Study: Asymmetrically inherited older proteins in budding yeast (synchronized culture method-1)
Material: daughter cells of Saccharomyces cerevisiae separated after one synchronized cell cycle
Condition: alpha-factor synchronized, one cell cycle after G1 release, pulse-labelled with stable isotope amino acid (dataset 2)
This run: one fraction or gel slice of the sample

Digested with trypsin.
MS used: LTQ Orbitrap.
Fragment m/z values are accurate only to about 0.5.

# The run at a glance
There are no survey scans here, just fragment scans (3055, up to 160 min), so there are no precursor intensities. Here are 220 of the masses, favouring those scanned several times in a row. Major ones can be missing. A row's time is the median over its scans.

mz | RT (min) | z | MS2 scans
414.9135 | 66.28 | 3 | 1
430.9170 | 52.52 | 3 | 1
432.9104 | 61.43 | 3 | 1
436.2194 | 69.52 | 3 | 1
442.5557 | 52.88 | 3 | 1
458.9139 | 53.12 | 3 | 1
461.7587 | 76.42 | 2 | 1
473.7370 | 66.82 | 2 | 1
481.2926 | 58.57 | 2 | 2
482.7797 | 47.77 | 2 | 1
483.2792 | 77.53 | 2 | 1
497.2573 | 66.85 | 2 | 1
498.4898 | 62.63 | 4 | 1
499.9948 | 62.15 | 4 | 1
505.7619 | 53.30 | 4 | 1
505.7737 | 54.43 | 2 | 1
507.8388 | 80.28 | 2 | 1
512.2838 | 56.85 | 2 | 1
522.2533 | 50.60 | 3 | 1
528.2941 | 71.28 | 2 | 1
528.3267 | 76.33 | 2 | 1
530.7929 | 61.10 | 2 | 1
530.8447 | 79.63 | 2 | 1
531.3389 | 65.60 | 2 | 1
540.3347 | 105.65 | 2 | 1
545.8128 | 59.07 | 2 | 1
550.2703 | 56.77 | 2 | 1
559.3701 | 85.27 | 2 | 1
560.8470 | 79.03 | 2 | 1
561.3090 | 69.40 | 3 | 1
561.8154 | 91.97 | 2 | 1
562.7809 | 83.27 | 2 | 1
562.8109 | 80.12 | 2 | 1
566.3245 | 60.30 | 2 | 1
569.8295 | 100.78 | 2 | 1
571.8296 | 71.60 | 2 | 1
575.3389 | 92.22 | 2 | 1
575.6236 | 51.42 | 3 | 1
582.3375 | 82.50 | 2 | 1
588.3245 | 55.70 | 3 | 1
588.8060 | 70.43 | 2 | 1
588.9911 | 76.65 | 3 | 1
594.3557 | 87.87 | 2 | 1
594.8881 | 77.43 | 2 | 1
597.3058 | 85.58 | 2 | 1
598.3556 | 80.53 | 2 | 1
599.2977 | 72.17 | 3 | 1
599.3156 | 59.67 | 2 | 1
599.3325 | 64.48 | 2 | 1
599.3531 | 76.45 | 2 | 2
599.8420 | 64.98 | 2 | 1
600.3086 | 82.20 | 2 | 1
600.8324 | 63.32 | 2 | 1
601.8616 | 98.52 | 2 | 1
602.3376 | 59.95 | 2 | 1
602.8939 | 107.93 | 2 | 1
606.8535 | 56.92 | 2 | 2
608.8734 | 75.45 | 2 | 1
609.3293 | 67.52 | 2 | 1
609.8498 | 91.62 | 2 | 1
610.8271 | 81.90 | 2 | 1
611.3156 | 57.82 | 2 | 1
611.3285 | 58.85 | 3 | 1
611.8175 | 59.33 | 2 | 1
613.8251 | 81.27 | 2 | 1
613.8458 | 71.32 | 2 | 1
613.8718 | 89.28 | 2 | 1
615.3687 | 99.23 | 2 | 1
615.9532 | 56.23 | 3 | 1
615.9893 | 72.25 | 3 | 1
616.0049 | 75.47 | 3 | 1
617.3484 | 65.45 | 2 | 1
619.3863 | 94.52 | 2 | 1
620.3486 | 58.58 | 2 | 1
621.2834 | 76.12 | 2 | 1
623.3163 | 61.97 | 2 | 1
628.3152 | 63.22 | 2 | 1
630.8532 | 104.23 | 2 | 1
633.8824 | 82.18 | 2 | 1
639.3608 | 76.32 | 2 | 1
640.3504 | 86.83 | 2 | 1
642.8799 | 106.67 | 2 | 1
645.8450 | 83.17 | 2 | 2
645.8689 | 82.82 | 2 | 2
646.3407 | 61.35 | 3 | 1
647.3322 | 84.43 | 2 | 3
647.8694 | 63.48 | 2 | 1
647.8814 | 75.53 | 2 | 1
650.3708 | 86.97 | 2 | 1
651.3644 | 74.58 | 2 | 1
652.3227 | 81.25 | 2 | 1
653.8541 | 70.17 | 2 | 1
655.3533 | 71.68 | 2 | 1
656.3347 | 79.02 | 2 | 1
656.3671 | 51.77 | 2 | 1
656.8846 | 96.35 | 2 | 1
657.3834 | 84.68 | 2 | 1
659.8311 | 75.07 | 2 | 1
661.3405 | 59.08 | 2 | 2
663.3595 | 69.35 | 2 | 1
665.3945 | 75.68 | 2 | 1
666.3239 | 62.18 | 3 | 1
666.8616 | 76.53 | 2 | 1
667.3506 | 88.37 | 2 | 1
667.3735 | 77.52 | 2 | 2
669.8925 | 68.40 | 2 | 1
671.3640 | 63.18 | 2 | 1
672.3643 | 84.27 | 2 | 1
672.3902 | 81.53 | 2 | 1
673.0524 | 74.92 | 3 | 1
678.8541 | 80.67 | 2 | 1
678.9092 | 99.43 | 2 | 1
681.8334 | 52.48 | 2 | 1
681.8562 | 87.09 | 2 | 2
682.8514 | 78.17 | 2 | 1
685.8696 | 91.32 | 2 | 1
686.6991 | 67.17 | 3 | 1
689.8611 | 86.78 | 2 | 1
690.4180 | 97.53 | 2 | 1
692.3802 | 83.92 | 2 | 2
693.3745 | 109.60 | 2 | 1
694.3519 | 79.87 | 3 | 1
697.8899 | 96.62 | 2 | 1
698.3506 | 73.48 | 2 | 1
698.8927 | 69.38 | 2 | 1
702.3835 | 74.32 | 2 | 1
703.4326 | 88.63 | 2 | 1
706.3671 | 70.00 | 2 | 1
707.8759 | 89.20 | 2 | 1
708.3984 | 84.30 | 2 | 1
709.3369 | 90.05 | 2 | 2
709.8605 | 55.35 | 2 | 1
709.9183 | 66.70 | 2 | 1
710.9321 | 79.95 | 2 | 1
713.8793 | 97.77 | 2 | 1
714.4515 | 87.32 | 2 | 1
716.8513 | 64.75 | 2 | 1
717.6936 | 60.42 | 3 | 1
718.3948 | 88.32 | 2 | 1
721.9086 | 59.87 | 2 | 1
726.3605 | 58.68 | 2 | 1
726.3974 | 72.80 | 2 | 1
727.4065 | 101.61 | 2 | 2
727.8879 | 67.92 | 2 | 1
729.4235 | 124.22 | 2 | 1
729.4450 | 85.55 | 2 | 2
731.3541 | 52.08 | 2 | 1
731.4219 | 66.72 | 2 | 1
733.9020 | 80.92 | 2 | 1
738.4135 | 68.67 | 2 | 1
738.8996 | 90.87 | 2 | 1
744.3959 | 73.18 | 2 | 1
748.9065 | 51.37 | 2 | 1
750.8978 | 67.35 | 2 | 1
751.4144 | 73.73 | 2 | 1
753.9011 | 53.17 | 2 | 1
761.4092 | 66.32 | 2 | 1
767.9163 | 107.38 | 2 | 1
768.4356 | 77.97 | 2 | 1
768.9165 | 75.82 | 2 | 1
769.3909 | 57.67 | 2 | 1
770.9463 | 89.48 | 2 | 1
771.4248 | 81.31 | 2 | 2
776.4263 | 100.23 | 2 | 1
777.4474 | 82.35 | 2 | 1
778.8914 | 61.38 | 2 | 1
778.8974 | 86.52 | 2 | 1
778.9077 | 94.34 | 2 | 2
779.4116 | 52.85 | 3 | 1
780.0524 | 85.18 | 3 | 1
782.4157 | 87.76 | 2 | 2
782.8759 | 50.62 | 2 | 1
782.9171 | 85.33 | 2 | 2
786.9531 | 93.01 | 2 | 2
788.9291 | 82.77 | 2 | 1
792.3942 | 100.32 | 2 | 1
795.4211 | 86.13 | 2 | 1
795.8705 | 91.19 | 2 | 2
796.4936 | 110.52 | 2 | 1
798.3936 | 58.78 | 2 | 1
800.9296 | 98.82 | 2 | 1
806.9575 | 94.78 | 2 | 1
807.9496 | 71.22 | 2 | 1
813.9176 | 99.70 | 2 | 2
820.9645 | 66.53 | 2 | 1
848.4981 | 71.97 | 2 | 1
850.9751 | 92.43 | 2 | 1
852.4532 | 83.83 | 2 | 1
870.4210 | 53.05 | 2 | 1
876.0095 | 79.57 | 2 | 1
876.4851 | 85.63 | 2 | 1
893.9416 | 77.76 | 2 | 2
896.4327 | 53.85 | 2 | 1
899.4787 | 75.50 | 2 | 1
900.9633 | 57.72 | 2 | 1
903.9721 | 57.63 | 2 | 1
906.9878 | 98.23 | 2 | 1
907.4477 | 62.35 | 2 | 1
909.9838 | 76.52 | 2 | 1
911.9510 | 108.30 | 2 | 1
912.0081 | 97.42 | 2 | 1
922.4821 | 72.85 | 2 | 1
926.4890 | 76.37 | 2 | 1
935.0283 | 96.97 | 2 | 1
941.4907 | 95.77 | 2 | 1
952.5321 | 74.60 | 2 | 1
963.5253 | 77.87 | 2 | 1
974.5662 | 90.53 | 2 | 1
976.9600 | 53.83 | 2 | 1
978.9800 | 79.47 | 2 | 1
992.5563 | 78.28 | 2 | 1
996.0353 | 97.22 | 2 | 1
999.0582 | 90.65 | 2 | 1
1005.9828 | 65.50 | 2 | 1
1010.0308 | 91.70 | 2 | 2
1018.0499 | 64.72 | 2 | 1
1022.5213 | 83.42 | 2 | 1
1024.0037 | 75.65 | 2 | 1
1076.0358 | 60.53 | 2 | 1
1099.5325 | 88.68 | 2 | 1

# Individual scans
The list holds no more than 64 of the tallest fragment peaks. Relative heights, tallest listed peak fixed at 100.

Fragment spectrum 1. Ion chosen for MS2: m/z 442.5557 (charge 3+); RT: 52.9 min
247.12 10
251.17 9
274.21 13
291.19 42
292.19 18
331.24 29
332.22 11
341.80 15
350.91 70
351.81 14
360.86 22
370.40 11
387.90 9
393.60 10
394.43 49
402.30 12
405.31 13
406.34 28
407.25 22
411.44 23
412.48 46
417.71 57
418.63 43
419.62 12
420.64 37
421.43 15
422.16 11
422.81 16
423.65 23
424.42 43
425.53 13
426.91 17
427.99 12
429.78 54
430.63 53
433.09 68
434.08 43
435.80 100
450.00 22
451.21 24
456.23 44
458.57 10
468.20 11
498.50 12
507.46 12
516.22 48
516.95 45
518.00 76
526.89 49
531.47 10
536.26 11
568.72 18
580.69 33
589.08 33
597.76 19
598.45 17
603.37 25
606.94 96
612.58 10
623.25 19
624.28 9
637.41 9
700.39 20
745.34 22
Top hit: IC[+57.0215]ENLDIHPSK (high)
From: Ribose-phosphate pyrophosphokinase 5 (PRS5, Q12265)
Fragment annotation:
247.12 10 unknown
251.17 9 unknown
274.21 13 b2
291.19 42 y5++
292.19 18 unknown
331.24 29 y3
332.22 11 unknown
341.80 15 unknown
350.91 70 unknown
351.81 14 unknown
360.86 22 unknown
370.40 11 unknown
387.90 9 unknown
393.60 10 unknown
394.43 49 unknown
402.30 12 unknown
405.31 13 unknown
406.34 28 unknown
407.25 22 unknown
411.44 23 unknown
412.48 46 unknown
417.71 57 unknown
418.63 43 unknown
419.62 12 unknown
420.64 37 unknown
421.43 15 unknown
422.16 11 unknown
422.81 16 unknown
423.65 23 unknown
424.42 43 unknown
425.53 13 unknown
426.91 17 unknown
427.99 12 unknown
429.78 54 b7++
430.63 53 unknown
433.09 68 unknown
434.08 43 unknown
435.80 100 unknown
450.00 22 unknown
451.21 24 unknown
456.23 44 unknown
458.57 10 unknown
468.20 11 y4
498.50 12 b8++
507.46 12 unknown
516.22 48 unknown
516.95 45 unknown
518.00 76 unknown
526.89 49 y9++
531.47 10 unknown
536.26 11 unknown
568.72 18 unknown
580.69 33 unknown
589.08 33 unknown
597.76 19 unknown
598.45 17 unknown
603.37 25 unknown
606.94 96 y10++
612.58 10 unknown
623.25 19 unknown
624.28 9 unknown
637.41 9 unknown
700.39 20 unknown
745.34 22 b6

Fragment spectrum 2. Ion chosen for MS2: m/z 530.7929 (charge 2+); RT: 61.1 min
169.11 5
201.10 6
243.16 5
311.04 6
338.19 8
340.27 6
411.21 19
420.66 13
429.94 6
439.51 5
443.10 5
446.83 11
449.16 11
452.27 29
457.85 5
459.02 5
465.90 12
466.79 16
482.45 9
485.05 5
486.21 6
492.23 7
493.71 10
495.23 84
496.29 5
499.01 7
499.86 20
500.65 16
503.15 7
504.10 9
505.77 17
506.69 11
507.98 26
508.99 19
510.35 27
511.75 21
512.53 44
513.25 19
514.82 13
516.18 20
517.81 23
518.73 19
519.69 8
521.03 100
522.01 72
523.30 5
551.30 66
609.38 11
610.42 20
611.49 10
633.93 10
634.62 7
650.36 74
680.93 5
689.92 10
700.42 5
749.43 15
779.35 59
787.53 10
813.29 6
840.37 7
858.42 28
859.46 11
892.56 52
Top hit: APLEVVNYR (high)
From: Tyrosine--tRNA ligase, cytoplasmic (TYS1, P36421)
Fragment annotation:
169.11 5 b2
201.10 6 unknown
243.16 5 unknown
311.04 6 unknown
338.19 8 y2
340.27 6 unknown
411.21 19 b4
420.66 13 unknown
429.94 6 unknown
439.51 5 unknown
443.10 5 unknown
446.83 11 y7++
449.16 11 unknown
452.27 29 y3
457.85 5 unknown
459.02 5 unknown
465.90 12 unknown
466.79 16 unknown
482.45 9 unknown
485.05 5 unknown
486.21 6 unknown
492.23 7 b5-H2O
493.71 10 unknown
495.23 84 y8++
496.29 5 unknown
499.01 7 unknown
499.86 20 unknown
500.65 16 unknown
503.15 7 unknown
504.10 9 unknown
505.77 17 unknown
506.69 11 unknown
507.98 26 unknown
508.99 19 unknown
510.35 27 b5
511.75 21 unknown
512.53 44 unknown
513.25 19 unknown
514.82 13 unknown
516.18 20 unknown
517.81 23 unknown
518.73 19 unknown
519.69 8 unknown
521.03 100 unknown
522.01 72 unknown
523.30 5 unknown
551.30 66 y4
609.38 11 b6
610.42 20 unknown
611.49 10 unknown
633.93 10 unknown
634.62 7 unknown
650.36 74 y5
680.93 5 unknown
689.92 10 unknown
700.42 5 unknown
749.43 15 unknown
779.35 59 y6
787.53 10 unknown
813.29 6 unknown
840.37 7 unknown
858.42 28 unknown
859.46 11 unknown
892.56 52 y7

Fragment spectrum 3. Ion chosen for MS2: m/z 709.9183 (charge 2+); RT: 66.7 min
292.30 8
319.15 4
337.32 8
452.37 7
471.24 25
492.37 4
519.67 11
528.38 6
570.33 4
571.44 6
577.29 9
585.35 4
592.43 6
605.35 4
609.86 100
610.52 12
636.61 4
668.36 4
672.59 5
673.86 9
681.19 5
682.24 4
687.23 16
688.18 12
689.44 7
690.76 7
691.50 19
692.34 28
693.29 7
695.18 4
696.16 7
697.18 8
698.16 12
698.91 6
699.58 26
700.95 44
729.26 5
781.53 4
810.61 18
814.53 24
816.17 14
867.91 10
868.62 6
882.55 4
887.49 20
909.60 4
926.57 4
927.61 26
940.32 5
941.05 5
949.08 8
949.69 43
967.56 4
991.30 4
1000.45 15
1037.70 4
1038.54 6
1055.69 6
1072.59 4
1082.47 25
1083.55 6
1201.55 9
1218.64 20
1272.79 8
Top hit: TVYQIDK[+6.0201]LDLAK[+6.0201] (high)
From: ATP-dependent RNA helicase HAS1 (HAS1, Q03532)
Fragment annotation:
292.30 8 unknown
319.15 4 unknown
337.32 8 y3
452.37 7 y4
471.24 25 unknown
492.37 4 b4
519.67 11 unknown
528.38 6 y9++
570.33 4 unknown
571.44 6 unknown
577.29 9 a5
585.35 4 unknown
592.43 6 unknown
605.35 4 b5
609.86 100 y10++
610.52 12 unknown
636.61 4 unknown
668.36 4 unknown
672.59 5 unknown
673.86 9 unknown
681.19 5 unknown
682.24 4 unknown
687.23 16 unknown
688.18 12 unknown
689.44 7 unknown
690.76 7 unknown
691.50 19 unknown
692.34 28 a6
693.29 7 unknown
695.18 4 unknown
696.16 7 unknown
697.18 8 unknown
698.16 12 unknown
698.91 6 unknown
699.58 26 y6
700.95 44 p-H2O++
729.26 5 unknown
781.53 4 unknown
810.61 18 unknown
814.53 24 y7
816.17 14 unknown
867.91 10 unknown
868.62 6 unknown
882.55 4 unknown
887.49 20 unknown
909.60 4 y8-H2O
926.57 4 unknown
927.61 26 y8
940.32 5 unknown
941.05 5 unknown
949.08 8 unknown
949.69 43 b8-H2O
967.56 4 b8
991.30 4 unknown
1000.45 15 unknown
1037.70 4 y9-H2O
1038.54 6 y9-NH3
1055.69 6 y9
1072.59 4 unknown
1082.47 25 b9
1083.55 6 b9 M+1
1201.55 9 unknown
1218.64 20 y10
1272.79 8 unknown

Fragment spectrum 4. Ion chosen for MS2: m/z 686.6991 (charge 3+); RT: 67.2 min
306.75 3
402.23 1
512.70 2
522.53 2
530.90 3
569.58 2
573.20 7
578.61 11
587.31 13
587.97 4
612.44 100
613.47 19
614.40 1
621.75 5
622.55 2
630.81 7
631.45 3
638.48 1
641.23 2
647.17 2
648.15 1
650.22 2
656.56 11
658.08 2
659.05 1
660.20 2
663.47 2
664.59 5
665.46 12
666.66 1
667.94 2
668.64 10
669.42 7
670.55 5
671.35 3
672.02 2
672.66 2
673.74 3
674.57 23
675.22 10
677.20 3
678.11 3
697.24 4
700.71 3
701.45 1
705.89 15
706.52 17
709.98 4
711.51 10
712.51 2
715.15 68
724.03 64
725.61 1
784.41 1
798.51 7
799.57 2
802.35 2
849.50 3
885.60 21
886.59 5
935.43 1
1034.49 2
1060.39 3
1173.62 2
Top hit: ETDKVTGANSGISSVPINLR (high)
From: Vacuolar protein sorting-associated protein 1 (VPS1, P21576)
Fragment annotation:
306.75 3 y5++
402.23 1 unknown
512.70 2 unknown
522.53 2 unknown
530.90 3 b11++
569.58 2 unknown
573.20 7 b5
578.61 11 b12-H2O++
587.31 13 b12++
587.97 4 unknown
612.44 100 y5
613.47 19 y5 M+1
614.40 1 unknown
621.75 5 unknown
622.55 2 unknown
630.81 7 b13++
631.45 3 unknown
638.48 1 unknown
641.23 2 unknown
647.17 2 unknown
648.15 1 unknown
650.22 2 unknown
656.56 11 unknown
658.08 2 unknown
659.05 1 unknown
660.20 2 unknown
663.47 2 unknown
664.59 5 y13++
665.46 12 b14-H2O++
666.66 1 unknown
667.94 2 unknown
668.64 10 unknown
669.42 7 unknown
670.55 5 unknown
671.35 3 unknown
672.02 2 unknown
672.66 2 unknown
673.74 3 unknown
674.57 23 b14++
675.22 10 unknown
677.20 3 unknown
678.11 3 unknown
697.24 4 unknown
700.71 3 unknown
701.45 1 unknown
705.89 15 unknown
706.52 17 unknown
709.98 4 unknown
711.51 10 y6
712.51 2 y6 M+1
715.15 68 b15-H2O++
724.03 64 b15++
725.61 1 unknown
784.41 1 unknown
798.51 7 y7
799.57 2 y7 M+1
802.35 2 unknown
849.50 3 unknown
885.60 21 y8
886.59 5 y8 M+1
935.43 1 unknown
1034.49 2 unknown
1060.39 3 unknown
1173.62 2 b12

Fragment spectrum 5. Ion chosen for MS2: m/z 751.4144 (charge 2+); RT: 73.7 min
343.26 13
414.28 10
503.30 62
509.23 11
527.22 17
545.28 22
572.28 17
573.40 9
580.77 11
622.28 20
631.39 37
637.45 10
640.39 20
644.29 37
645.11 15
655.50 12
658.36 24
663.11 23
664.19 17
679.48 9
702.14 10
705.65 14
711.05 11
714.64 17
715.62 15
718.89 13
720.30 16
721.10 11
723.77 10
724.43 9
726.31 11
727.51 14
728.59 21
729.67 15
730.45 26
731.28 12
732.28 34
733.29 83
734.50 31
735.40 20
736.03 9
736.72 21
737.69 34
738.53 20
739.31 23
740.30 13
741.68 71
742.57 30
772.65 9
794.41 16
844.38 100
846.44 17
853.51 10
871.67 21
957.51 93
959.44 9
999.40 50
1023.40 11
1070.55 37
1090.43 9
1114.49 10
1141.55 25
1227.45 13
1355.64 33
Top hit: SSSVAIINVQDLQK (high)
From: Protein ARG5,6, mitochondrial (ARG5,6, Q01217)
Fragment annotation:
343.26 13 unknown
414.28 10 unknown
503.30 62 y4
509.23 11 unknown
527.22 17 b6-H2O
545.28 22 b6
572.28 17 unknown
573.40 9 unknown
580.77 11 unknown
622.28 20 unknown
631.39 37 y5
637.45 10 unknown
640.39 20 b7-H2O
644.29 37 unknown
645.11 15 unknown
655.50 12 unknown
658.36 24 b7
663.11 23 unknown
664.19 17 unknown
679.48 9 unknown
702.14 10 unknown
705.65 14 unknown
711.05 11 unknown
714.64 17 unknown
715.62 15 unknown
718.89 13 unknown
720.30 16 unknown
721.10 11 unknown
723.77 10 unknown
724.43 9 unknown
726.31 11 unknown
727.51 14 unknown
728.59 21 unknown
729.67 15 unknown
730.45 26 y6
731.28 12 y6 M+1
732.28 34 unknown
733.29 83 unknown
734.50 31 unknown
735.40 20 unknown
736.03 9 unknown
736.72 21 unknown
737.69 34 unknown
738.53 20 unknown
739.31 23 unknown
740.30 13 unknown
741.68 71 unknown
742.57 30 unknown
772.65 9 unknown
794.41 16 unknown
844.38 100 y7
846.44 17 unknown
853.51 10 b9-H2O
871.67 21 unknown
957.51 93 y8
959.44 9 unknown
999.40 50 b10
1023.40 11 unknown
1070.55 37 y9
1090.43 9 unknown
1114.49 10 b11
1141.55 25 y10
1227.45 13 unknown
1355.64 33 b13

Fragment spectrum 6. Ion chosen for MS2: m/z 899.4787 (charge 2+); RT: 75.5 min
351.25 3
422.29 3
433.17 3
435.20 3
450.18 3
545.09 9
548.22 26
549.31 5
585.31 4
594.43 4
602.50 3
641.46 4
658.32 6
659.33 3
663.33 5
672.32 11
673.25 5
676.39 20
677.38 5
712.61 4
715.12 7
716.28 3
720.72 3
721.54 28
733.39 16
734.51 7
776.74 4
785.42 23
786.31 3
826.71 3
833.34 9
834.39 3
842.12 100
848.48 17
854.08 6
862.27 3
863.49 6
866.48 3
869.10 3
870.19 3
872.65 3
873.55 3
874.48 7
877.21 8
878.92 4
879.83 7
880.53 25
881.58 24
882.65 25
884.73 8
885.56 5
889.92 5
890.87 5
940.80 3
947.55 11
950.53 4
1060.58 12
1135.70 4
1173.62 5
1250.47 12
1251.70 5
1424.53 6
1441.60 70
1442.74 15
Top hit: DLKPGNLLVNADC[+57.0215]QLK (high)
From: Mitogen-activated protein kinase SLT2/MPK1 (SLT2, Q00772)
Fragment annotation:
351.25 3 unknown
422.29 3 unknown
433.17 3 unknown
435.20 3 unknown
450.18 3 unknown
545.09 9 unknown
548.22 26 y4
549.31 5 y4 M+1
585.31 4 unknown
594.43 4 unknown
602.50 3 unknown
641.46 4 unknown
658.32 6 unknown
659.33 3 unknown
663.33 5 y5
672.32 11 unknown
673.25 5 unknown
676.39 20 unknown
677.38 5 unknown
712.61 4 unknown
715.12 7 unknown
716.28 3 unknown
720.72 3 unknown
721.54 28 b7-NH3 or y13++
733.39 16 unknown
734.51 7 unknown
776.74 4 unknown
785.42 23 y14++
786.31 3 unknown
826.71 3 unknown
833.34 9 unknown
834.39 3 unknown
842.12 100 y15++
848.48 17 y7
854.08 6 unknown
862.27 3 unknown
863.49 6 unknown
866.48 3 unknown
869.10 3 unknown
870.19 3 unknown
872.65 3 unknown
873.55 3 unknown
874.48 7 unknown
877.21 8 unknown
878.92 4 unknown
879.83 7 unknown
880.53 25 unknown
881.58 24 unknown
882.65 25 unknown
884.73 8 unknown
885.56 5 unknown
889.92 5 unknown
890.87 5 unknown
940.80 3 unknown
947.55 11 y8
950.53 4 b9
1060.58 12 y9
1135.70 4 b11
1173.62 5 y10
1250.47 12 b12
1251.70 5 unknown
1424.53 6 unknown
1441.60 70 y13
1442.74 15 y13 M+1

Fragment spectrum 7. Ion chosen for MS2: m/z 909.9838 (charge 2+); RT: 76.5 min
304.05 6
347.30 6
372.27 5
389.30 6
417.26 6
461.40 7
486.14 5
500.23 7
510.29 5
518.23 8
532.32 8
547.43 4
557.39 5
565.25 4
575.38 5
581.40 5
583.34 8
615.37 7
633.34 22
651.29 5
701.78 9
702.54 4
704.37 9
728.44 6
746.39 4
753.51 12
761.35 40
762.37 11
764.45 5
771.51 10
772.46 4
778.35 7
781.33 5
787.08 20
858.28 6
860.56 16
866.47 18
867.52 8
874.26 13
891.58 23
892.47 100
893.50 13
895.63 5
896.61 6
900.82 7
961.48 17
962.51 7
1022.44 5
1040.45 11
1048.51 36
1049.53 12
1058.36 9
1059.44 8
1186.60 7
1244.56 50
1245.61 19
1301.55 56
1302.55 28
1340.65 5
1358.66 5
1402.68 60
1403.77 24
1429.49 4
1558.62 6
Top hit: VFGITGPVSTVGATAAENK (high)
From: Poly(A) polymerase (PAP1, P29468)
Fragment annotation:
304.05 6 b3
347.30 6 unknown
372.27 5 unknown
389.30 6 a4
417.26 6 b4
461.40 7 y4
486.14 5 unknown
500.23 7 b5-H2O
510.29 5 unknown
518.23 8 b5
532.32 8 y5
547.43 4 a6
557.39 5 b6-H2O
565.25 4 y12-H2O++
575.38 5 b6
581.40 5 unknown
583.34 8 unknown
615.37 7 y6-H2O
633.34 22 y6
651.29 5 y14++
701.78 9 y15++
702.54 4 unknown
704.37 9 y7
728.44 6 unknown
746.39 4 unknown
753.51 12 b8-H2O
761.35 40 y8
762.37 11 y8 M+1
764.45 5 unknown
771.51 10 b8
772.46 4 b8 M+1
778.35 7 unknown
781.33 5 unknown
787.08 20 y17++
858.28 6 unknown
860.56 16 y9 or y18++
866.47 18 unknown
867.52 8 unknown
874.26 13 unknown
891.58 23 unknown
892.47 100 unknown
893.50 13 unknown
895.63 5 unknown
896.61 6 unknown
900.82 7 unknown
961.48 17 y10
962.51 7 y10 M+1
1022.44 5 unknown
1040.45 11 b11-H2O
1048.51 36 y11
1049.53 12 y11 M+1
1058.36 9 unknown
1059.44 8 unknown
1186.60 7 b13
1244.56 50 y13
1245.61 19 y13 M+1
1301.55 56 y14
1302.55 28 y14 M+1
1340.65 5 b15-H2O
1358.66 5 b15
1402.68 60 y15
1403.77 24 y15 M+1
1429.49 4 unknown
1558.62 6 unknown

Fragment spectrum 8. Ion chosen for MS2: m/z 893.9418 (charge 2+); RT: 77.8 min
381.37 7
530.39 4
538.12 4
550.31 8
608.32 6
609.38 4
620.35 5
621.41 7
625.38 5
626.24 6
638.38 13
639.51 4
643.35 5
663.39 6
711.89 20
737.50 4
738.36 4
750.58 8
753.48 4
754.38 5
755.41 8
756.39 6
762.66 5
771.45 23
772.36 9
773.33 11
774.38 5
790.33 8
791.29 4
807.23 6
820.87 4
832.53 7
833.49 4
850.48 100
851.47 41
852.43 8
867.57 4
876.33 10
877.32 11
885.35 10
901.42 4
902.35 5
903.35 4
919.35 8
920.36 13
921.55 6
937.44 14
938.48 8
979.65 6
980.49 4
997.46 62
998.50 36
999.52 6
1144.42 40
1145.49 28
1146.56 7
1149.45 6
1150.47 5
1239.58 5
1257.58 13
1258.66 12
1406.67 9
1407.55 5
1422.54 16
Top hit: SSLNQLFFPDQEPHK (high)
From: Mitochondrial oxaloacetate transport protein (OAC1, P32332)
Fragment annotation:
381.37 7 unknown
530.39 4 unknown
538.12 4 unknown
550.31 8 unknown
608.32 6 unknown
609.38 4 unknown
620.35 5 unknown
621.41 7 unknown
625.38 5 b6-H2O
626.24 6 b6-NH3
638.38 13 y5
639.51 4 y5 M+1
643.35 5 b6
663.39 6 unknown
711.89 20 unknown
737.50 4 unknown
738.36 4 unknown
750.58 8 y12++
753.48 4 unknown
754.38 5 unknown
755.41 8 unknown
756.39 6 unknown
762.66 5 unknown
771.45 23 unknown
772.36 9 unknown
773.33 11 b7-NH3
774.38 5 b7-NH3 M+1
790.33 8 b7
791.29 4 b7 M+1
807.23 6 unknown
820.87 4 unknown
832.53 7 unknown
833.49 4 unknown
850.48 100 y7 or y14++
851.47 41 unknown
852.43 8 unknown
867.57 4 unknown
876.33 10 unknown
877.32 11 unknown
885.35 10 unknown
901.42 4 unknown
902.35 5 unknown
903.35 4 unknown
919.35 8 b8-H2O
920.36 13 b8-NH3
921.55 6 b8-NH3 M+1
937.44 14 b8
938.48 8 b8 M+1
979.65 6 unknown
980.49 4 unknown
997.46 62 y8
998.50 36 y8 M+1
999.52 6 unknown
1144.42 40 y9
1145.49 28 y9 M+1
1146.56 7 unknown
1149.45 6 b10
1150.47 5 b10 M+1
1239.58 5 y10-H2O
1257.58 13 y10
1258.66 12 y10 M+1
1406.67 9 b12
1407.55 5 b12 M+1
1422.54 16 unknown

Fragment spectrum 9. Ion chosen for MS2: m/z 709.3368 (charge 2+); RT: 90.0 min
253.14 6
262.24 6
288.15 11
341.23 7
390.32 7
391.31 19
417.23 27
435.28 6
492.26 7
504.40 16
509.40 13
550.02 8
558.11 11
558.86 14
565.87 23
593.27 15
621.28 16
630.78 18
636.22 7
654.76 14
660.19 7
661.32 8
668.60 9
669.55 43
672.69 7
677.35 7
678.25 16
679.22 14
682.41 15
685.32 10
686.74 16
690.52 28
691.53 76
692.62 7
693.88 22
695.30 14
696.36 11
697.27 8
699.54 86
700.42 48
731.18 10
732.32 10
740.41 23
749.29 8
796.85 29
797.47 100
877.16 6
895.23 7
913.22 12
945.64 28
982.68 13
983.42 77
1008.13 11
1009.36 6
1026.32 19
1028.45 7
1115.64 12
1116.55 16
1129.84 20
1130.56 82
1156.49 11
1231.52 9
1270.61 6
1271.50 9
Top hit: WTFWGAC[+57.0215]LQDK[+6.0201] (high)
From: Protein SUR7 (SUR7, P54003)
Fragment annotation:
253.14 6 unknown
262.24 6 unknown
288.15 11 b2
341.23 7 unknown
390.32 7 y7-H2O++
391.31 19 unknown
417.23 27 b3-H2O
435.28 6 b3
492.26 7 unknown
504.40 16 unknown
509.40 13 y4
550.02 8 unknown
558.11 11 unknown
558.86 14 unknown
565.87 23 y9++
593.27 15 a4
621.28 16 b4
630.78 18 unknown
636.22 7 unknown
654.76 14 unknown
660.19 7 b5-H2O
661.32 8 b5-NH3
668.60 9 unknown
669.55 43 y5
672.69 7 unknown
677.35 7 unknown
678.25 16 b5
679.22 14 unknown
682.41 15 unknown
685.32 10 unknown
686.74 16 unknown
690.52 28 unknown
691.53 76 unknown
692.62 7 unknown
693.88 22 unknown
695.30 14 unknown
696.36 11 unknown
697.27 8 unknown
699.54 86 unknown
700.42 48 unknown
731.18 10 unknown
732.32 10 unknown
740.41 23 y6
749.29 8 b6
796.85 29 unknown
797.47 100 y7
877.16 6 unknown
895.23 7 unknown
913.22 12 unknown
945.64 28 unknown
982.68 13 unknown
983.42 77 y8
1008.13 11 unknown
1009.36 6 unknown
1026.32 19 unknown
1028.45 7 unknown
1115.64 12 unknown
1116.55 16 unknown
1129.84 20 unknown
1130.56 82 y9
1156.49 11 unknown
1231.52 9 y10
1270.61 6 unknown
1271.50 9 unknown

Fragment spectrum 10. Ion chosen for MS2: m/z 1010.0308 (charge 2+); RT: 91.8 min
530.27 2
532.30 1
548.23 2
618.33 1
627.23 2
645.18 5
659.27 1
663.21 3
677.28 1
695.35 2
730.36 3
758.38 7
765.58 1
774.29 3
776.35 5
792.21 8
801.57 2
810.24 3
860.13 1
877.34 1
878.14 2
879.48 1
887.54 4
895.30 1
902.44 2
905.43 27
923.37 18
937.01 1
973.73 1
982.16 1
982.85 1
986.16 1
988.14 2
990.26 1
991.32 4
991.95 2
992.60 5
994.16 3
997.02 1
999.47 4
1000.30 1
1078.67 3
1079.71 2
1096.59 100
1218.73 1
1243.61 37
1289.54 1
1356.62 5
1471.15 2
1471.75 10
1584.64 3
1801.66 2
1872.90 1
Top hit: YGTIIDIFPPTAANNNVAK (high)
From: Mitochondrial escape protein 2 (YME2, P32843)
Fragment annotation:
530.27 2 unknown
532.30 1 unknown
548.23 2 unknown
618.33 1 unknown
627.23 2 unknown
645.18 5 b6-H2O
659.27 1 y6
663.21 3 b6
677.28 1 unknown
695.35 2 unknown
730.36 3 y7
758.38 7 b7-H2O
765.58 1 unknown
774.29 3 unknown
776.35 5 b7
792.21 8 unknown
801.57 2 unknown
810.24 3 unknown
860.13 1 unknown
877.34 1 unknown
878.14 2 unknown
879.48 1 unknown
887.54 4 unknown
895.30 1 unknown
902.44 2 unknown
905.43 27 b8-H2O
923.37 18 b8
937.01 1 unknown
973.73 1 unknown
982.16 1 unknown
982.85 1 unknown
986.16 1 unknown
988.14 2 unknown
990.26 1 unknown
991.32 4 unknown
991.95 2 unknown
992.60 5 a9
994.16 3 unknown
997.02 1 unknown
999.47 4 y10
1000.30 1 y10 M+1
1078.67 3 unknown
1079.71 2 unknown
1096.59 100 y11
1218.73 1 unknown
1243.61 37 y12
1289.54 1 unknown
1356.62 5 y13
1471.15 2 unknown
1471.75 10 y14
1584.64 3 y15
1801.66 2 unknown
1872.90 1 b18

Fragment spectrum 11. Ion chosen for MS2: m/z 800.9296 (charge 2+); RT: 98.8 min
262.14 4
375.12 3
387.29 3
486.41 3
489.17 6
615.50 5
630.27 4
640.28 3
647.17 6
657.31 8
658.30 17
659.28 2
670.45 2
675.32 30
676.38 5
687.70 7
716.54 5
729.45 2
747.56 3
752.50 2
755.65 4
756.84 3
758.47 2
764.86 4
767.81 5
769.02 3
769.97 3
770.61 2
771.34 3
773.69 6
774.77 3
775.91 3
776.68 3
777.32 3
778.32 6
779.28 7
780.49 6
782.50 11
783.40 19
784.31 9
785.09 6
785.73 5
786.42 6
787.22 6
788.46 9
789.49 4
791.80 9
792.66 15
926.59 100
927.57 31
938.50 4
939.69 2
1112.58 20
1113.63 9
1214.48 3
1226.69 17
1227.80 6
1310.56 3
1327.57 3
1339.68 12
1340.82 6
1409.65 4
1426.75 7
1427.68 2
Top hit: TC[+57.0215]LNWPLTEVIVR (high)
From: Protein MSN5 (MSN5, P52918)
Fragment annotation:
262.14 4 b2
375.12 3 b3
387.29 3 y3
486.41 3 y4
489.17 6 b4
615.50 5 y5
630.27 4 unknown
640.28 3 unknown
647.17 6 unknown
657.31 8 b5-H2O
658.30 17 b5-NH3
659.28 2 b5-NH3 M+1
670.45 2 y11++
675.32 30 b5
676.38 5 b5 M+1
687.70 7 unknown
716.54 5 y6
729.45 2 unknown
747.56 3 unknown
752.50 2 unknown
755.65 4 unknown
756.84 3 unknown
758.47 2 unknown
764.86 4 unknown
767.81 5 unknown
769.02 3 unknown
769.97 3 unknown
770.61 2 unknown
771.34 3 unknown
773.69 6 unknown
774.77 3 unknown
775.91 3 unknown
776.68 3 unknown
777.32 3 unknown
778.32 6 unknown
779.28 7 unknown
780.49 6 unknown
782.50 11 unknown
783.40 19 unknown
784.31 9 unknown
785.09 6 unknown
785.73 5 unknown
786.42 6 unknown
787.22 6 unknown
788.46 9 unknown
789.49 4 unknown
791.80 9 p-H2O++
792.66 15 p-NH3++
926.59 100 y8
927.57 31 y8 M+1
938.50 4 unknown
939.69 2 unknown
1112.58 20 y9
1113.63 9 y9 M+1
1214.48 3 b10
1226.69 17 y10
1227.80 6 y10 M+1
1310.56 3 b11-NH3
1327.57 3 b11
1339.68 12 y11
1340.82 6 y11 M+1
1409.65 4 b12-NH3
1426.75 7 b12
1427.68 2 b12 M+1

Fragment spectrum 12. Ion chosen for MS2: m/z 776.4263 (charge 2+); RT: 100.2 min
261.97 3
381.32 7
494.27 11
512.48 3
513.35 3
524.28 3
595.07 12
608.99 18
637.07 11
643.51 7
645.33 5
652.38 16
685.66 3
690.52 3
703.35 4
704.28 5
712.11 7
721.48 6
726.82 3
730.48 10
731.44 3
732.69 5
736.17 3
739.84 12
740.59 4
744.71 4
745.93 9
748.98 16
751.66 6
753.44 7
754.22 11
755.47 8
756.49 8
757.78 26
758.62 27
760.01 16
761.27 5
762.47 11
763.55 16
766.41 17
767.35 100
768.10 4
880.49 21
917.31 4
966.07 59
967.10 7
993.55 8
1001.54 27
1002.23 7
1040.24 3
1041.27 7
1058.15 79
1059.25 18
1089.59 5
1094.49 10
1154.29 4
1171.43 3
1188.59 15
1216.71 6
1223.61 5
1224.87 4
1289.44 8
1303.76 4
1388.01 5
Top hit: QSLETIC[+57.0215]LLLAYK (high)
From: Serine/threonine-protein phosphatase PP1-2 (GLC7, P32598)
Fragment annotation:
261.97 3 unknown
381.32 7 y3
494.27 11 y4
512.48 3 unknown
513.35 3 unknown
524.28 3 unknown
595.07 12 unknown
608.99 18 unknown
637.07 11 unknown
643.51 7 unknown
645.33 5 unknown
652.38 16 unknown
685.66 3 unknown
690.52 3 unknown
703.35 4 unknown
704.28 5 unknown
712.11 7 unknown
721.48 6 unknown
726.82 3 unknown
730.48 10 unknown
731.44 3 unknown
732.69 5 unknown
736.17 3 unknown
739.84 12 unknown
740.59 4 unknown
744.71 4 unknown
745.93 9 unknown
748.98 16 unknown
751.66 6 unknown
753.44 7 unknown
754.22 11 unknown
755.47 8 unknown
756.49 8 unknown
757.78 26 unknown
758.62 27 unknown
760.01 16 unknown
761.27 5 unknown
762.47 11 unknown
763.55 16 unknown
766.41 17 unknown
767.35 100 p-H2O++
768.10 4 unknown
880.49 21 y7
917.31 4 unknown
966.07 59 unknown
967.10 7 unknown
993.55 8 y8
1001.54 27 unknown
1002.23 7 unknown
1040.24 3 unknown
1041.27 7 unknown
1058.15 79 b9
1059.25 18 b9 M+1
1089.59 5 unknown
1094.49 10 y9
1154.29 4 unknown
1171.43 3 b10
1188.59 15 unknown
1216.71 6 unknown
1223.61 5 y10
1224.87 4 unknown
1289.44 8 unknown
1303.76 4 unknown
1388.01 5 unknown

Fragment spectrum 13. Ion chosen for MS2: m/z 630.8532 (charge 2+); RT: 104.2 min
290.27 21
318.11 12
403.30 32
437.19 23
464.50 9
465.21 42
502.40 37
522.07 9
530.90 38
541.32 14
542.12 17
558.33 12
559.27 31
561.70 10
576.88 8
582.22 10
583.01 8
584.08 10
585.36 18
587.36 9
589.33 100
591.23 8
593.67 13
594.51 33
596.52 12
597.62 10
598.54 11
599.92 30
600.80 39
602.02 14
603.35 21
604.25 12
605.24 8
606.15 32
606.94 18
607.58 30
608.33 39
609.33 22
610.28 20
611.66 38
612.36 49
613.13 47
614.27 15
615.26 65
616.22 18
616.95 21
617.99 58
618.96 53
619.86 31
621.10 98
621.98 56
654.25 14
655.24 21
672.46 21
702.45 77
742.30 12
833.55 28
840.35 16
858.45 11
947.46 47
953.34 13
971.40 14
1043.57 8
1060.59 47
Top hit: SILNMLSVIDR (high)
From: Hsp70/Hsp90 co-chaperone CNS1 (CNS1, P33313)
Fragment annotation:
290.27 21 y2
318.11 12 unknown
403.30 32 y3
437.19 23 unknown
464.50 9 unknown
465.21 42 unknown
502.40 37 y4
522.07 9 unknown
530.90 38 y9++
541.32 14 b5-H2O
542.12 17 unknown
558.33 12 unknown
559.27 31 b5
561.70 10 unknown
576.88 8 unknown
582.22 10 unknown
583.01 8 unknown
584.08 10 unknown
585.36 18 unknown
587.36 9 y10++
589.33 100 y5
591.23 8 unknown
593.67 13 unknown
594.51 33 unknown
596.52 12 unknown
597.62 10 unknown
598.54 11 unknown
599.92 30 unknown
600.80 39 unknown
602.02 14 unknown
603.35 21 unknown
604.25 12 unknown
605.24 8 unknown
606.15 32 unknown
606.94 18 unknown
607.58 30 unknown
608.33 39 unknown
609.33 22 unknown
610.28 20 unknown
611.66 38 unknown
612.36 49 unknown
613.13 47 unknown
614.27 15 unknown
615.26 65 unknown
616.22 18 unknown
616.95 21 unknown
617.99 58 unknown
618.96 53 unknown
619.86 31 unknown
621.10 98 unknown
621.98 56 unknown
654.25 14 unknown
655.24 21 unknown
672.46 21 b6
702.45 77 y6
742.30 12 unknown
833.55 28 y7
840.35 16 unknown
858.45 11 b8
947.46 47 y8
953.34 13 unknown
971.40 14 unknown
1043.57 8 y9-NH3
1060.59 47 y9

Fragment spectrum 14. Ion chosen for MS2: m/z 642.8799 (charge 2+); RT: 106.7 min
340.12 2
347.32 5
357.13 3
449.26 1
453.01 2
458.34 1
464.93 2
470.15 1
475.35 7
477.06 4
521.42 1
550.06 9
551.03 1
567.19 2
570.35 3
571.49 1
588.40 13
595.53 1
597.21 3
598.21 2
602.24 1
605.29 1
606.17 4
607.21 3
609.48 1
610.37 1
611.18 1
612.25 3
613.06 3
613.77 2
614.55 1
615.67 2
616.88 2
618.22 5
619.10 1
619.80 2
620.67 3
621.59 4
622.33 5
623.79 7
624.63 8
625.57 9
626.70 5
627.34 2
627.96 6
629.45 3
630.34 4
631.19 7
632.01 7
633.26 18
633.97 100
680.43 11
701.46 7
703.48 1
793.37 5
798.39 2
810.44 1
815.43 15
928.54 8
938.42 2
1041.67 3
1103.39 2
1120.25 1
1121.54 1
Top hit: QDILNLIQSLK (high)
From: Choline kinase (CKI1, P20485)
Fragment annotation:
340.12 2 unknown
347.32 5 y3
357.13 3 b3
449.26 1 unknown
453.01 2 unknown
458.34 1 unknown
464.93 2 unknown
470.15 1 unknown
475.35 7 y4
477.06 4 unknown
521.42 1 unknown
550.06 9 unknown
551.03 1 unknown
567.19 2 b5-NH3
570.35 3 y5-H2O
571.49 1 y5-H2O M+1
588.40 13 y5
595.53 1 unknown
597.21 3 unknown
598.21 2 unknown
602.24 1 unknown
605.29 1 unknown
606.17 4 unknown
607.21 3 unknown
609.48 1 unknown
610.37 1 unknown
611.18 1 unknown
612.25 3 unknown
613.06 3 unknown
613.77 2 unknown
614.55 1 unknown
615.67 2 unknown
616.88 2 unknown
618.22 5 unknown
619.10 1 unknown
619.80 2 unknown
620.67 3 unknown
621.59 4 unknown
622.33 5 unknown
623.79 7 unknown
624.63 8 unknown
625.57 9 unknown
626.70 5 unknown
627.34 2 unknown
627.96 6 unknown
629.45 3 unknown
630.34 4 unknown
631.19 7 unknown
632.01 7 unknown
633.26 18 unknown
633.97 100 p-H2O++
680.43 11 b6-NH3
701.46 7 y6
703.48 1 unknown
793.37 5 b7-NH3
798.39 2 y7-NH3
810.44 1 unknown
815.43 15 y7
928.54 8 y8
938.42 2 b8
1041.67 3 y9
1103.39 2 unknown
1120.25 1 unknown
1121.54 1 unknown

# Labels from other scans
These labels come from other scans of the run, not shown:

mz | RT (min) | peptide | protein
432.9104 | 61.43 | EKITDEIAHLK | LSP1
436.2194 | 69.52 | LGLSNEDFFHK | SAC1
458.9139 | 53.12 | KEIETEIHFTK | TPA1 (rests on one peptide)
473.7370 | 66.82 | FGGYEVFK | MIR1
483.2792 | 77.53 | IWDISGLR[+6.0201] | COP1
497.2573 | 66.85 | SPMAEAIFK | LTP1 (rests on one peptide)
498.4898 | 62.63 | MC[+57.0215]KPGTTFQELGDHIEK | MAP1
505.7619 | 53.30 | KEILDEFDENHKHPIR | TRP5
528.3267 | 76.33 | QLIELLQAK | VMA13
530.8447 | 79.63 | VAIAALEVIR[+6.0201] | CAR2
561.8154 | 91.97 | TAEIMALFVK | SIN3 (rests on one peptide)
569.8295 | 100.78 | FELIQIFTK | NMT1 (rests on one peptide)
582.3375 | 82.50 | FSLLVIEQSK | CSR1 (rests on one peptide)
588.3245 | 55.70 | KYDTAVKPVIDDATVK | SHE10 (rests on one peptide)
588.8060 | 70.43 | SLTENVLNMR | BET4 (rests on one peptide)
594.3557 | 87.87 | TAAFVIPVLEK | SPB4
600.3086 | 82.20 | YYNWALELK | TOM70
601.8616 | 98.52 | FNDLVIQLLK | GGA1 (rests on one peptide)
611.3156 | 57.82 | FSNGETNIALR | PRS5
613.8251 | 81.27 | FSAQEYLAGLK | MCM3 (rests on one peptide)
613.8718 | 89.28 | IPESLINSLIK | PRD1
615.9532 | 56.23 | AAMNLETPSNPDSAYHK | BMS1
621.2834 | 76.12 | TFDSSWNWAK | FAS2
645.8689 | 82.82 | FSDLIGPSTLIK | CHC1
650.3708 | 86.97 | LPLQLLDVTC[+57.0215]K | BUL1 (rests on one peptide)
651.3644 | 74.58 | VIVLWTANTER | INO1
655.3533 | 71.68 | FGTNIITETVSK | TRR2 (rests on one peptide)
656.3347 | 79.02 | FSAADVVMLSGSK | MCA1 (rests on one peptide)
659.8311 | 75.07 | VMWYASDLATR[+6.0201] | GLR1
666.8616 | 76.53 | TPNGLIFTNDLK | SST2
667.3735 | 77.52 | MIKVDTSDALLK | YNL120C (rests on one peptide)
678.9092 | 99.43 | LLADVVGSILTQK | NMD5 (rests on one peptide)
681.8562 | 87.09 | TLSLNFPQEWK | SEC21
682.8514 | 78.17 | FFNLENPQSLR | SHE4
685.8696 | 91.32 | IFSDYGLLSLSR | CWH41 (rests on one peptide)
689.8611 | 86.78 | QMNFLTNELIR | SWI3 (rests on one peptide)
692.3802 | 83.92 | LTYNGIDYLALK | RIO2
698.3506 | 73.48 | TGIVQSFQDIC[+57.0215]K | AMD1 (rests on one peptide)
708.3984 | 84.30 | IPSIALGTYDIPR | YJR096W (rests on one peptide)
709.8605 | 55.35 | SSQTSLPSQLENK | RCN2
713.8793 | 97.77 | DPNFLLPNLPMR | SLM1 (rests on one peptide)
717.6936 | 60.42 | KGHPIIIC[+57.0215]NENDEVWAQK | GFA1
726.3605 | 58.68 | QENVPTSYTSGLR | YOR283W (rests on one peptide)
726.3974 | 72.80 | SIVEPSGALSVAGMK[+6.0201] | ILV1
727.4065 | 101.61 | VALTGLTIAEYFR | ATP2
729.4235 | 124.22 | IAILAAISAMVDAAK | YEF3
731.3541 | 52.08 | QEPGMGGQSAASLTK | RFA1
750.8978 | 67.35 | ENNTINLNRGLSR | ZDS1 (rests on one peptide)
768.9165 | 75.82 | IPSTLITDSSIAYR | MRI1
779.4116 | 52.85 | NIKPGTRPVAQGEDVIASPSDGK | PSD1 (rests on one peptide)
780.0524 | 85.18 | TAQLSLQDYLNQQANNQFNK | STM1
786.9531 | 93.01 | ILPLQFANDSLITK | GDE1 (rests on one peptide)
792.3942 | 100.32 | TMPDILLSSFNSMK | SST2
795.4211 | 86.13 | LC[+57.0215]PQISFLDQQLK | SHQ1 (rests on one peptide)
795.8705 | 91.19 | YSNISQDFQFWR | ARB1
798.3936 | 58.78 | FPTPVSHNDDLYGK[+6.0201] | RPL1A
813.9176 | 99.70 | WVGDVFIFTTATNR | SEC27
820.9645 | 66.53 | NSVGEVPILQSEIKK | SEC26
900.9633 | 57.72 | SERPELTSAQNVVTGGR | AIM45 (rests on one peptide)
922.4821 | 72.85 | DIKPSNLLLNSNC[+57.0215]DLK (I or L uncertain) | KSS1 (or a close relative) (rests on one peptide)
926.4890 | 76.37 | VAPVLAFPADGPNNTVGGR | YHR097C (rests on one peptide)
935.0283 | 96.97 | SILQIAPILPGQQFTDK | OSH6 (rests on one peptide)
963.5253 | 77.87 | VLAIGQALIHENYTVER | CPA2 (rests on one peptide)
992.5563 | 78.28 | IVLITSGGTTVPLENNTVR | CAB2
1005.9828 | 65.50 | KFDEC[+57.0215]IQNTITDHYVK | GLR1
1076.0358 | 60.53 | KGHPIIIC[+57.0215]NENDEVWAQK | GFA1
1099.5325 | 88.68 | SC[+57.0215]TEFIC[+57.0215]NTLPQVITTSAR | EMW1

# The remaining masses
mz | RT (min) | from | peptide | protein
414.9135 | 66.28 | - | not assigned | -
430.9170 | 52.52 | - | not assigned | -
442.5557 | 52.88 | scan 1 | IC[+57.0215]ENLDIHPSK | PRS5
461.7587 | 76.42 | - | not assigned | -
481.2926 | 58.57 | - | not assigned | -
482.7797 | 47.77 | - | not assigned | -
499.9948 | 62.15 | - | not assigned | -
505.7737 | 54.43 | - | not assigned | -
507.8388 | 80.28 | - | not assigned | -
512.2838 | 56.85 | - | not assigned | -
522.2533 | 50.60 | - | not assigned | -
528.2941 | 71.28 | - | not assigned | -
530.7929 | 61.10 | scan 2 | APLEVVNYR | TYS1
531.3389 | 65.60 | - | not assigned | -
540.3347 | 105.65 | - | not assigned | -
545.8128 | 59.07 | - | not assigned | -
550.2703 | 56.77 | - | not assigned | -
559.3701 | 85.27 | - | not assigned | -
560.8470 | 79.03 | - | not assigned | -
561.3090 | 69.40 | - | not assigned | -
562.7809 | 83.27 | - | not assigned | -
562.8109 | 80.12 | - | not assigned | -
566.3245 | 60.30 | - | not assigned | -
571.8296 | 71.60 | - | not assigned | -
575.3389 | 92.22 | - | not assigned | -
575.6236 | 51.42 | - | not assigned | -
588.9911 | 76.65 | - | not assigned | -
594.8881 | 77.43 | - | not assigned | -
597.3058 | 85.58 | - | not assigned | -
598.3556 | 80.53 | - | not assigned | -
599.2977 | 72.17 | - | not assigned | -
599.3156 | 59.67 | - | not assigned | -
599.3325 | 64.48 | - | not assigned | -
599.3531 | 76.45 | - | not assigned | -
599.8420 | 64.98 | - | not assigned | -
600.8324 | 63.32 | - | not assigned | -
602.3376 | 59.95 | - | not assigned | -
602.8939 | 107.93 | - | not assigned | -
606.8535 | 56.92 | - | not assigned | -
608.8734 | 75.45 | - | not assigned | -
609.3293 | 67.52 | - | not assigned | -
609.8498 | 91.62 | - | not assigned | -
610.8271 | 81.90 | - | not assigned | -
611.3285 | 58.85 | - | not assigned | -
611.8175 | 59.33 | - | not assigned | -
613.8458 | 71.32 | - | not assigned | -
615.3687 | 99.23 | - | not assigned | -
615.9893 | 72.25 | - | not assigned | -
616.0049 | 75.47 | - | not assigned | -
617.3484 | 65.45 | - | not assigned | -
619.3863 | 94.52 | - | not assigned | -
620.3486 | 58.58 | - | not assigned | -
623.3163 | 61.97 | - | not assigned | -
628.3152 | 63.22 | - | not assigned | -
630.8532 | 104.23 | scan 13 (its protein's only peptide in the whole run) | SILNMLSVIDR | CNS1 (rests on one peptide)
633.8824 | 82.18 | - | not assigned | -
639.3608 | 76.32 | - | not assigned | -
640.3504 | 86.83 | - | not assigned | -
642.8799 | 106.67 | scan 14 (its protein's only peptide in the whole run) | QDILNLIQSLK | CKI1 (rests on one peptide)
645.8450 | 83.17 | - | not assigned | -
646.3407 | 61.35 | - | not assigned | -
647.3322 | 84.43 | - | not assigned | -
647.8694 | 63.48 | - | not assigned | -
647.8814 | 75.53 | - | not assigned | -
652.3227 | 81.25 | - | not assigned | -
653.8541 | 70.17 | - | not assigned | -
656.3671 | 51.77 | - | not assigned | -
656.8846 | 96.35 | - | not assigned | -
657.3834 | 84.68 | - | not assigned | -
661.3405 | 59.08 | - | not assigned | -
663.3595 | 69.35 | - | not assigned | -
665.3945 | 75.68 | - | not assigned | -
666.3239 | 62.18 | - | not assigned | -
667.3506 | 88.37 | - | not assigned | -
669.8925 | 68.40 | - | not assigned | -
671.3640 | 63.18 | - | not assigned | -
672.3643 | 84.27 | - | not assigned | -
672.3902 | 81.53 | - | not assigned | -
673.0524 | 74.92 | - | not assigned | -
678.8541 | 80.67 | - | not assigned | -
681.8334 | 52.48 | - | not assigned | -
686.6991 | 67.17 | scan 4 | ETDKVTGANSGISSVPINLR | VPS1
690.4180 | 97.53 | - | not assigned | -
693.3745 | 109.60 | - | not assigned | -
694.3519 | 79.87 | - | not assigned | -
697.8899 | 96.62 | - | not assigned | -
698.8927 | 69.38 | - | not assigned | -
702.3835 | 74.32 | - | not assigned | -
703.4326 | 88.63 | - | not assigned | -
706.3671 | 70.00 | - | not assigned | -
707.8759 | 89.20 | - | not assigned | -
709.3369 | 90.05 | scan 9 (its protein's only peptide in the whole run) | WTFWGAC[+57.0215]LQDK[+6.0201] | SUR7 (rests on one peptide)
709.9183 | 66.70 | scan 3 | TVYQIDK[+6.0201]LDLAK[+6.0201] | HAS1
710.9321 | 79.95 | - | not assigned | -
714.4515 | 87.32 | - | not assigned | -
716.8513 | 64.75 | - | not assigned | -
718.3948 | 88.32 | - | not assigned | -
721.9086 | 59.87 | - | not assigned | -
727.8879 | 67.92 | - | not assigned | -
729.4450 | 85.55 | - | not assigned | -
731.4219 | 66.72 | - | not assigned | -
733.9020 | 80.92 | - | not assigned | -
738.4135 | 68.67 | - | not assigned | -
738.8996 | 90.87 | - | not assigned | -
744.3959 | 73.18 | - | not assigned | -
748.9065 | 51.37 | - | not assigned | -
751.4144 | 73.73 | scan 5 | SSSVAIINVQDLQK | ARG5,6
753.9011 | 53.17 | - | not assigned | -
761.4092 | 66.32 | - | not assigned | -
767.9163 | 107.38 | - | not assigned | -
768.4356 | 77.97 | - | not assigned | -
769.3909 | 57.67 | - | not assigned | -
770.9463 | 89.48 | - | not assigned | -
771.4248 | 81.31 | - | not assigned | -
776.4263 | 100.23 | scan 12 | QSLETIC[+57.0215]LLLAYK | GLC7
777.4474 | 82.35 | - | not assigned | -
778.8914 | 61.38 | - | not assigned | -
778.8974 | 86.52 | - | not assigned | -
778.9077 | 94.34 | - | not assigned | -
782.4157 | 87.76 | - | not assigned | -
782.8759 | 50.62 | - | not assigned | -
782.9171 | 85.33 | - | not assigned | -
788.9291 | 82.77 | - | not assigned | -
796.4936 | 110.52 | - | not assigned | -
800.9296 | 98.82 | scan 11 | TC[+57.0215]LNWPLTEVIVR | MSN5
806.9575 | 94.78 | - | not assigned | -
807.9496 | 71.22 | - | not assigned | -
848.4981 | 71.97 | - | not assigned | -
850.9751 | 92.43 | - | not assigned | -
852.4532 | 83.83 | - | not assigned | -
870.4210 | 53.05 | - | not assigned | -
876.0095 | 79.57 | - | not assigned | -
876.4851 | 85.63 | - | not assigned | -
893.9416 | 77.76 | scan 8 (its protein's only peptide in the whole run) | SSLNQLFFPDQEPHK | OAC1 (rests on one peptide)
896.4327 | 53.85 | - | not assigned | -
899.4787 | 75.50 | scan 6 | DLKPGNLLVNADC[+57.0215]QLK | SLT2
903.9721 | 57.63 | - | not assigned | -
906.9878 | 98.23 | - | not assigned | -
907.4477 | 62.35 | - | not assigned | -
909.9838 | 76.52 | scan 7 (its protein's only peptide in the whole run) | VFGITGPVSTVGATAAENK | PAP1 (rests on one peptide)
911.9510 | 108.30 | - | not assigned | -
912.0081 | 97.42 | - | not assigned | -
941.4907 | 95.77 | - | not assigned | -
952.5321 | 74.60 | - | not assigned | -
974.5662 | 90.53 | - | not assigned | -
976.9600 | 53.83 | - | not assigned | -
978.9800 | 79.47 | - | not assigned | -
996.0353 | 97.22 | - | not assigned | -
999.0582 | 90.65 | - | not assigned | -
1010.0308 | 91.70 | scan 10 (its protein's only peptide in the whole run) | YGTIIDIFPPTAANNNVAK | YME2 (rests on one peptide)
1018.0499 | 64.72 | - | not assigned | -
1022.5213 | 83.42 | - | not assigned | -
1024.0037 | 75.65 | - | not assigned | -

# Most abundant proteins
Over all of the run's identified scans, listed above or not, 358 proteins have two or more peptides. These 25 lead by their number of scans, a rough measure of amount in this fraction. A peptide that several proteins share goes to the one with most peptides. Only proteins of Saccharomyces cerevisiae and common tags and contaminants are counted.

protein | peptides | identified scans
Phosphoglycerate kinase (PGK1, P00560) | 4 | 42
Heat shock protein SSA2 (SSA2, P10592) | 7 | 27
Ribosome-associated molecular chaperone SSB2 (SSB2, P40150) | 6 | 23
Elongation factor 2 (EFT1, P32324) | 9 | 17
Large ribosomal subunit protein uL22A (RPL17A, P05740) | 3 | 17
Pyruvate kinase 1 (CDC19, P00549) | 6 | 16
Acetyl-CoA carboxylase (ACC1, Q00955) | 10 | 13
Enolase 2 (ENO2, P00925) (or a close relative) | 3 | 11
Multifunctional protein URA2 (URA2, P07259) | 10 | 10
ATP synthase subunit beta, mitochondrial (ATP2, P00830) | 9 | 10
ATP-dependent molecular chaperone HSP82 (HSP82, P02829) (or a close relative) | 6 | 10
Fructose-bisphosphate aldolase (FBA1, P14540) | 4 | 10
Large ribosomal subunit protein uL29A (RPL35A, P0CX84) | 3 | 10
Fatty acid synthase subunit beta (FAS1, P07149) | 9 | 9
Fatty acid synthase subunit alpha (FAS2, P19097) | 8 | 9
Importin subunit beta-4 (KAP123, P40069) | 8 | 9
3-isopropylmalate dehydratase (LEU1, P07264) | 7 | 9
Lysine--tRNA ligase, cytoplasmic (KRS1, P15180) | 6 | 9
Glucose-6-phosphate isomerase (PGI1, P12709) | 5 | 9
Pyruvate decarboxylase isozyme 1 (PDC1, P06169) | 4 | 9
Cystathionine beta-synthase (CYS4, P32582) | 8 | 8
5-methyltetrahydropteroyltriglutamate--homocysteine methyltransferase (MET6, P05694) | 6 | 8
Hexokinase-2 (HXK2, P04807) | 5 | 8
Glycerol-3-phosphate dehydrogenase [NAD(+)] 1 (GPD1, Q00055) | 4 | 8
Heat shock protein 104 (HSP104, P31539) | 7 | 7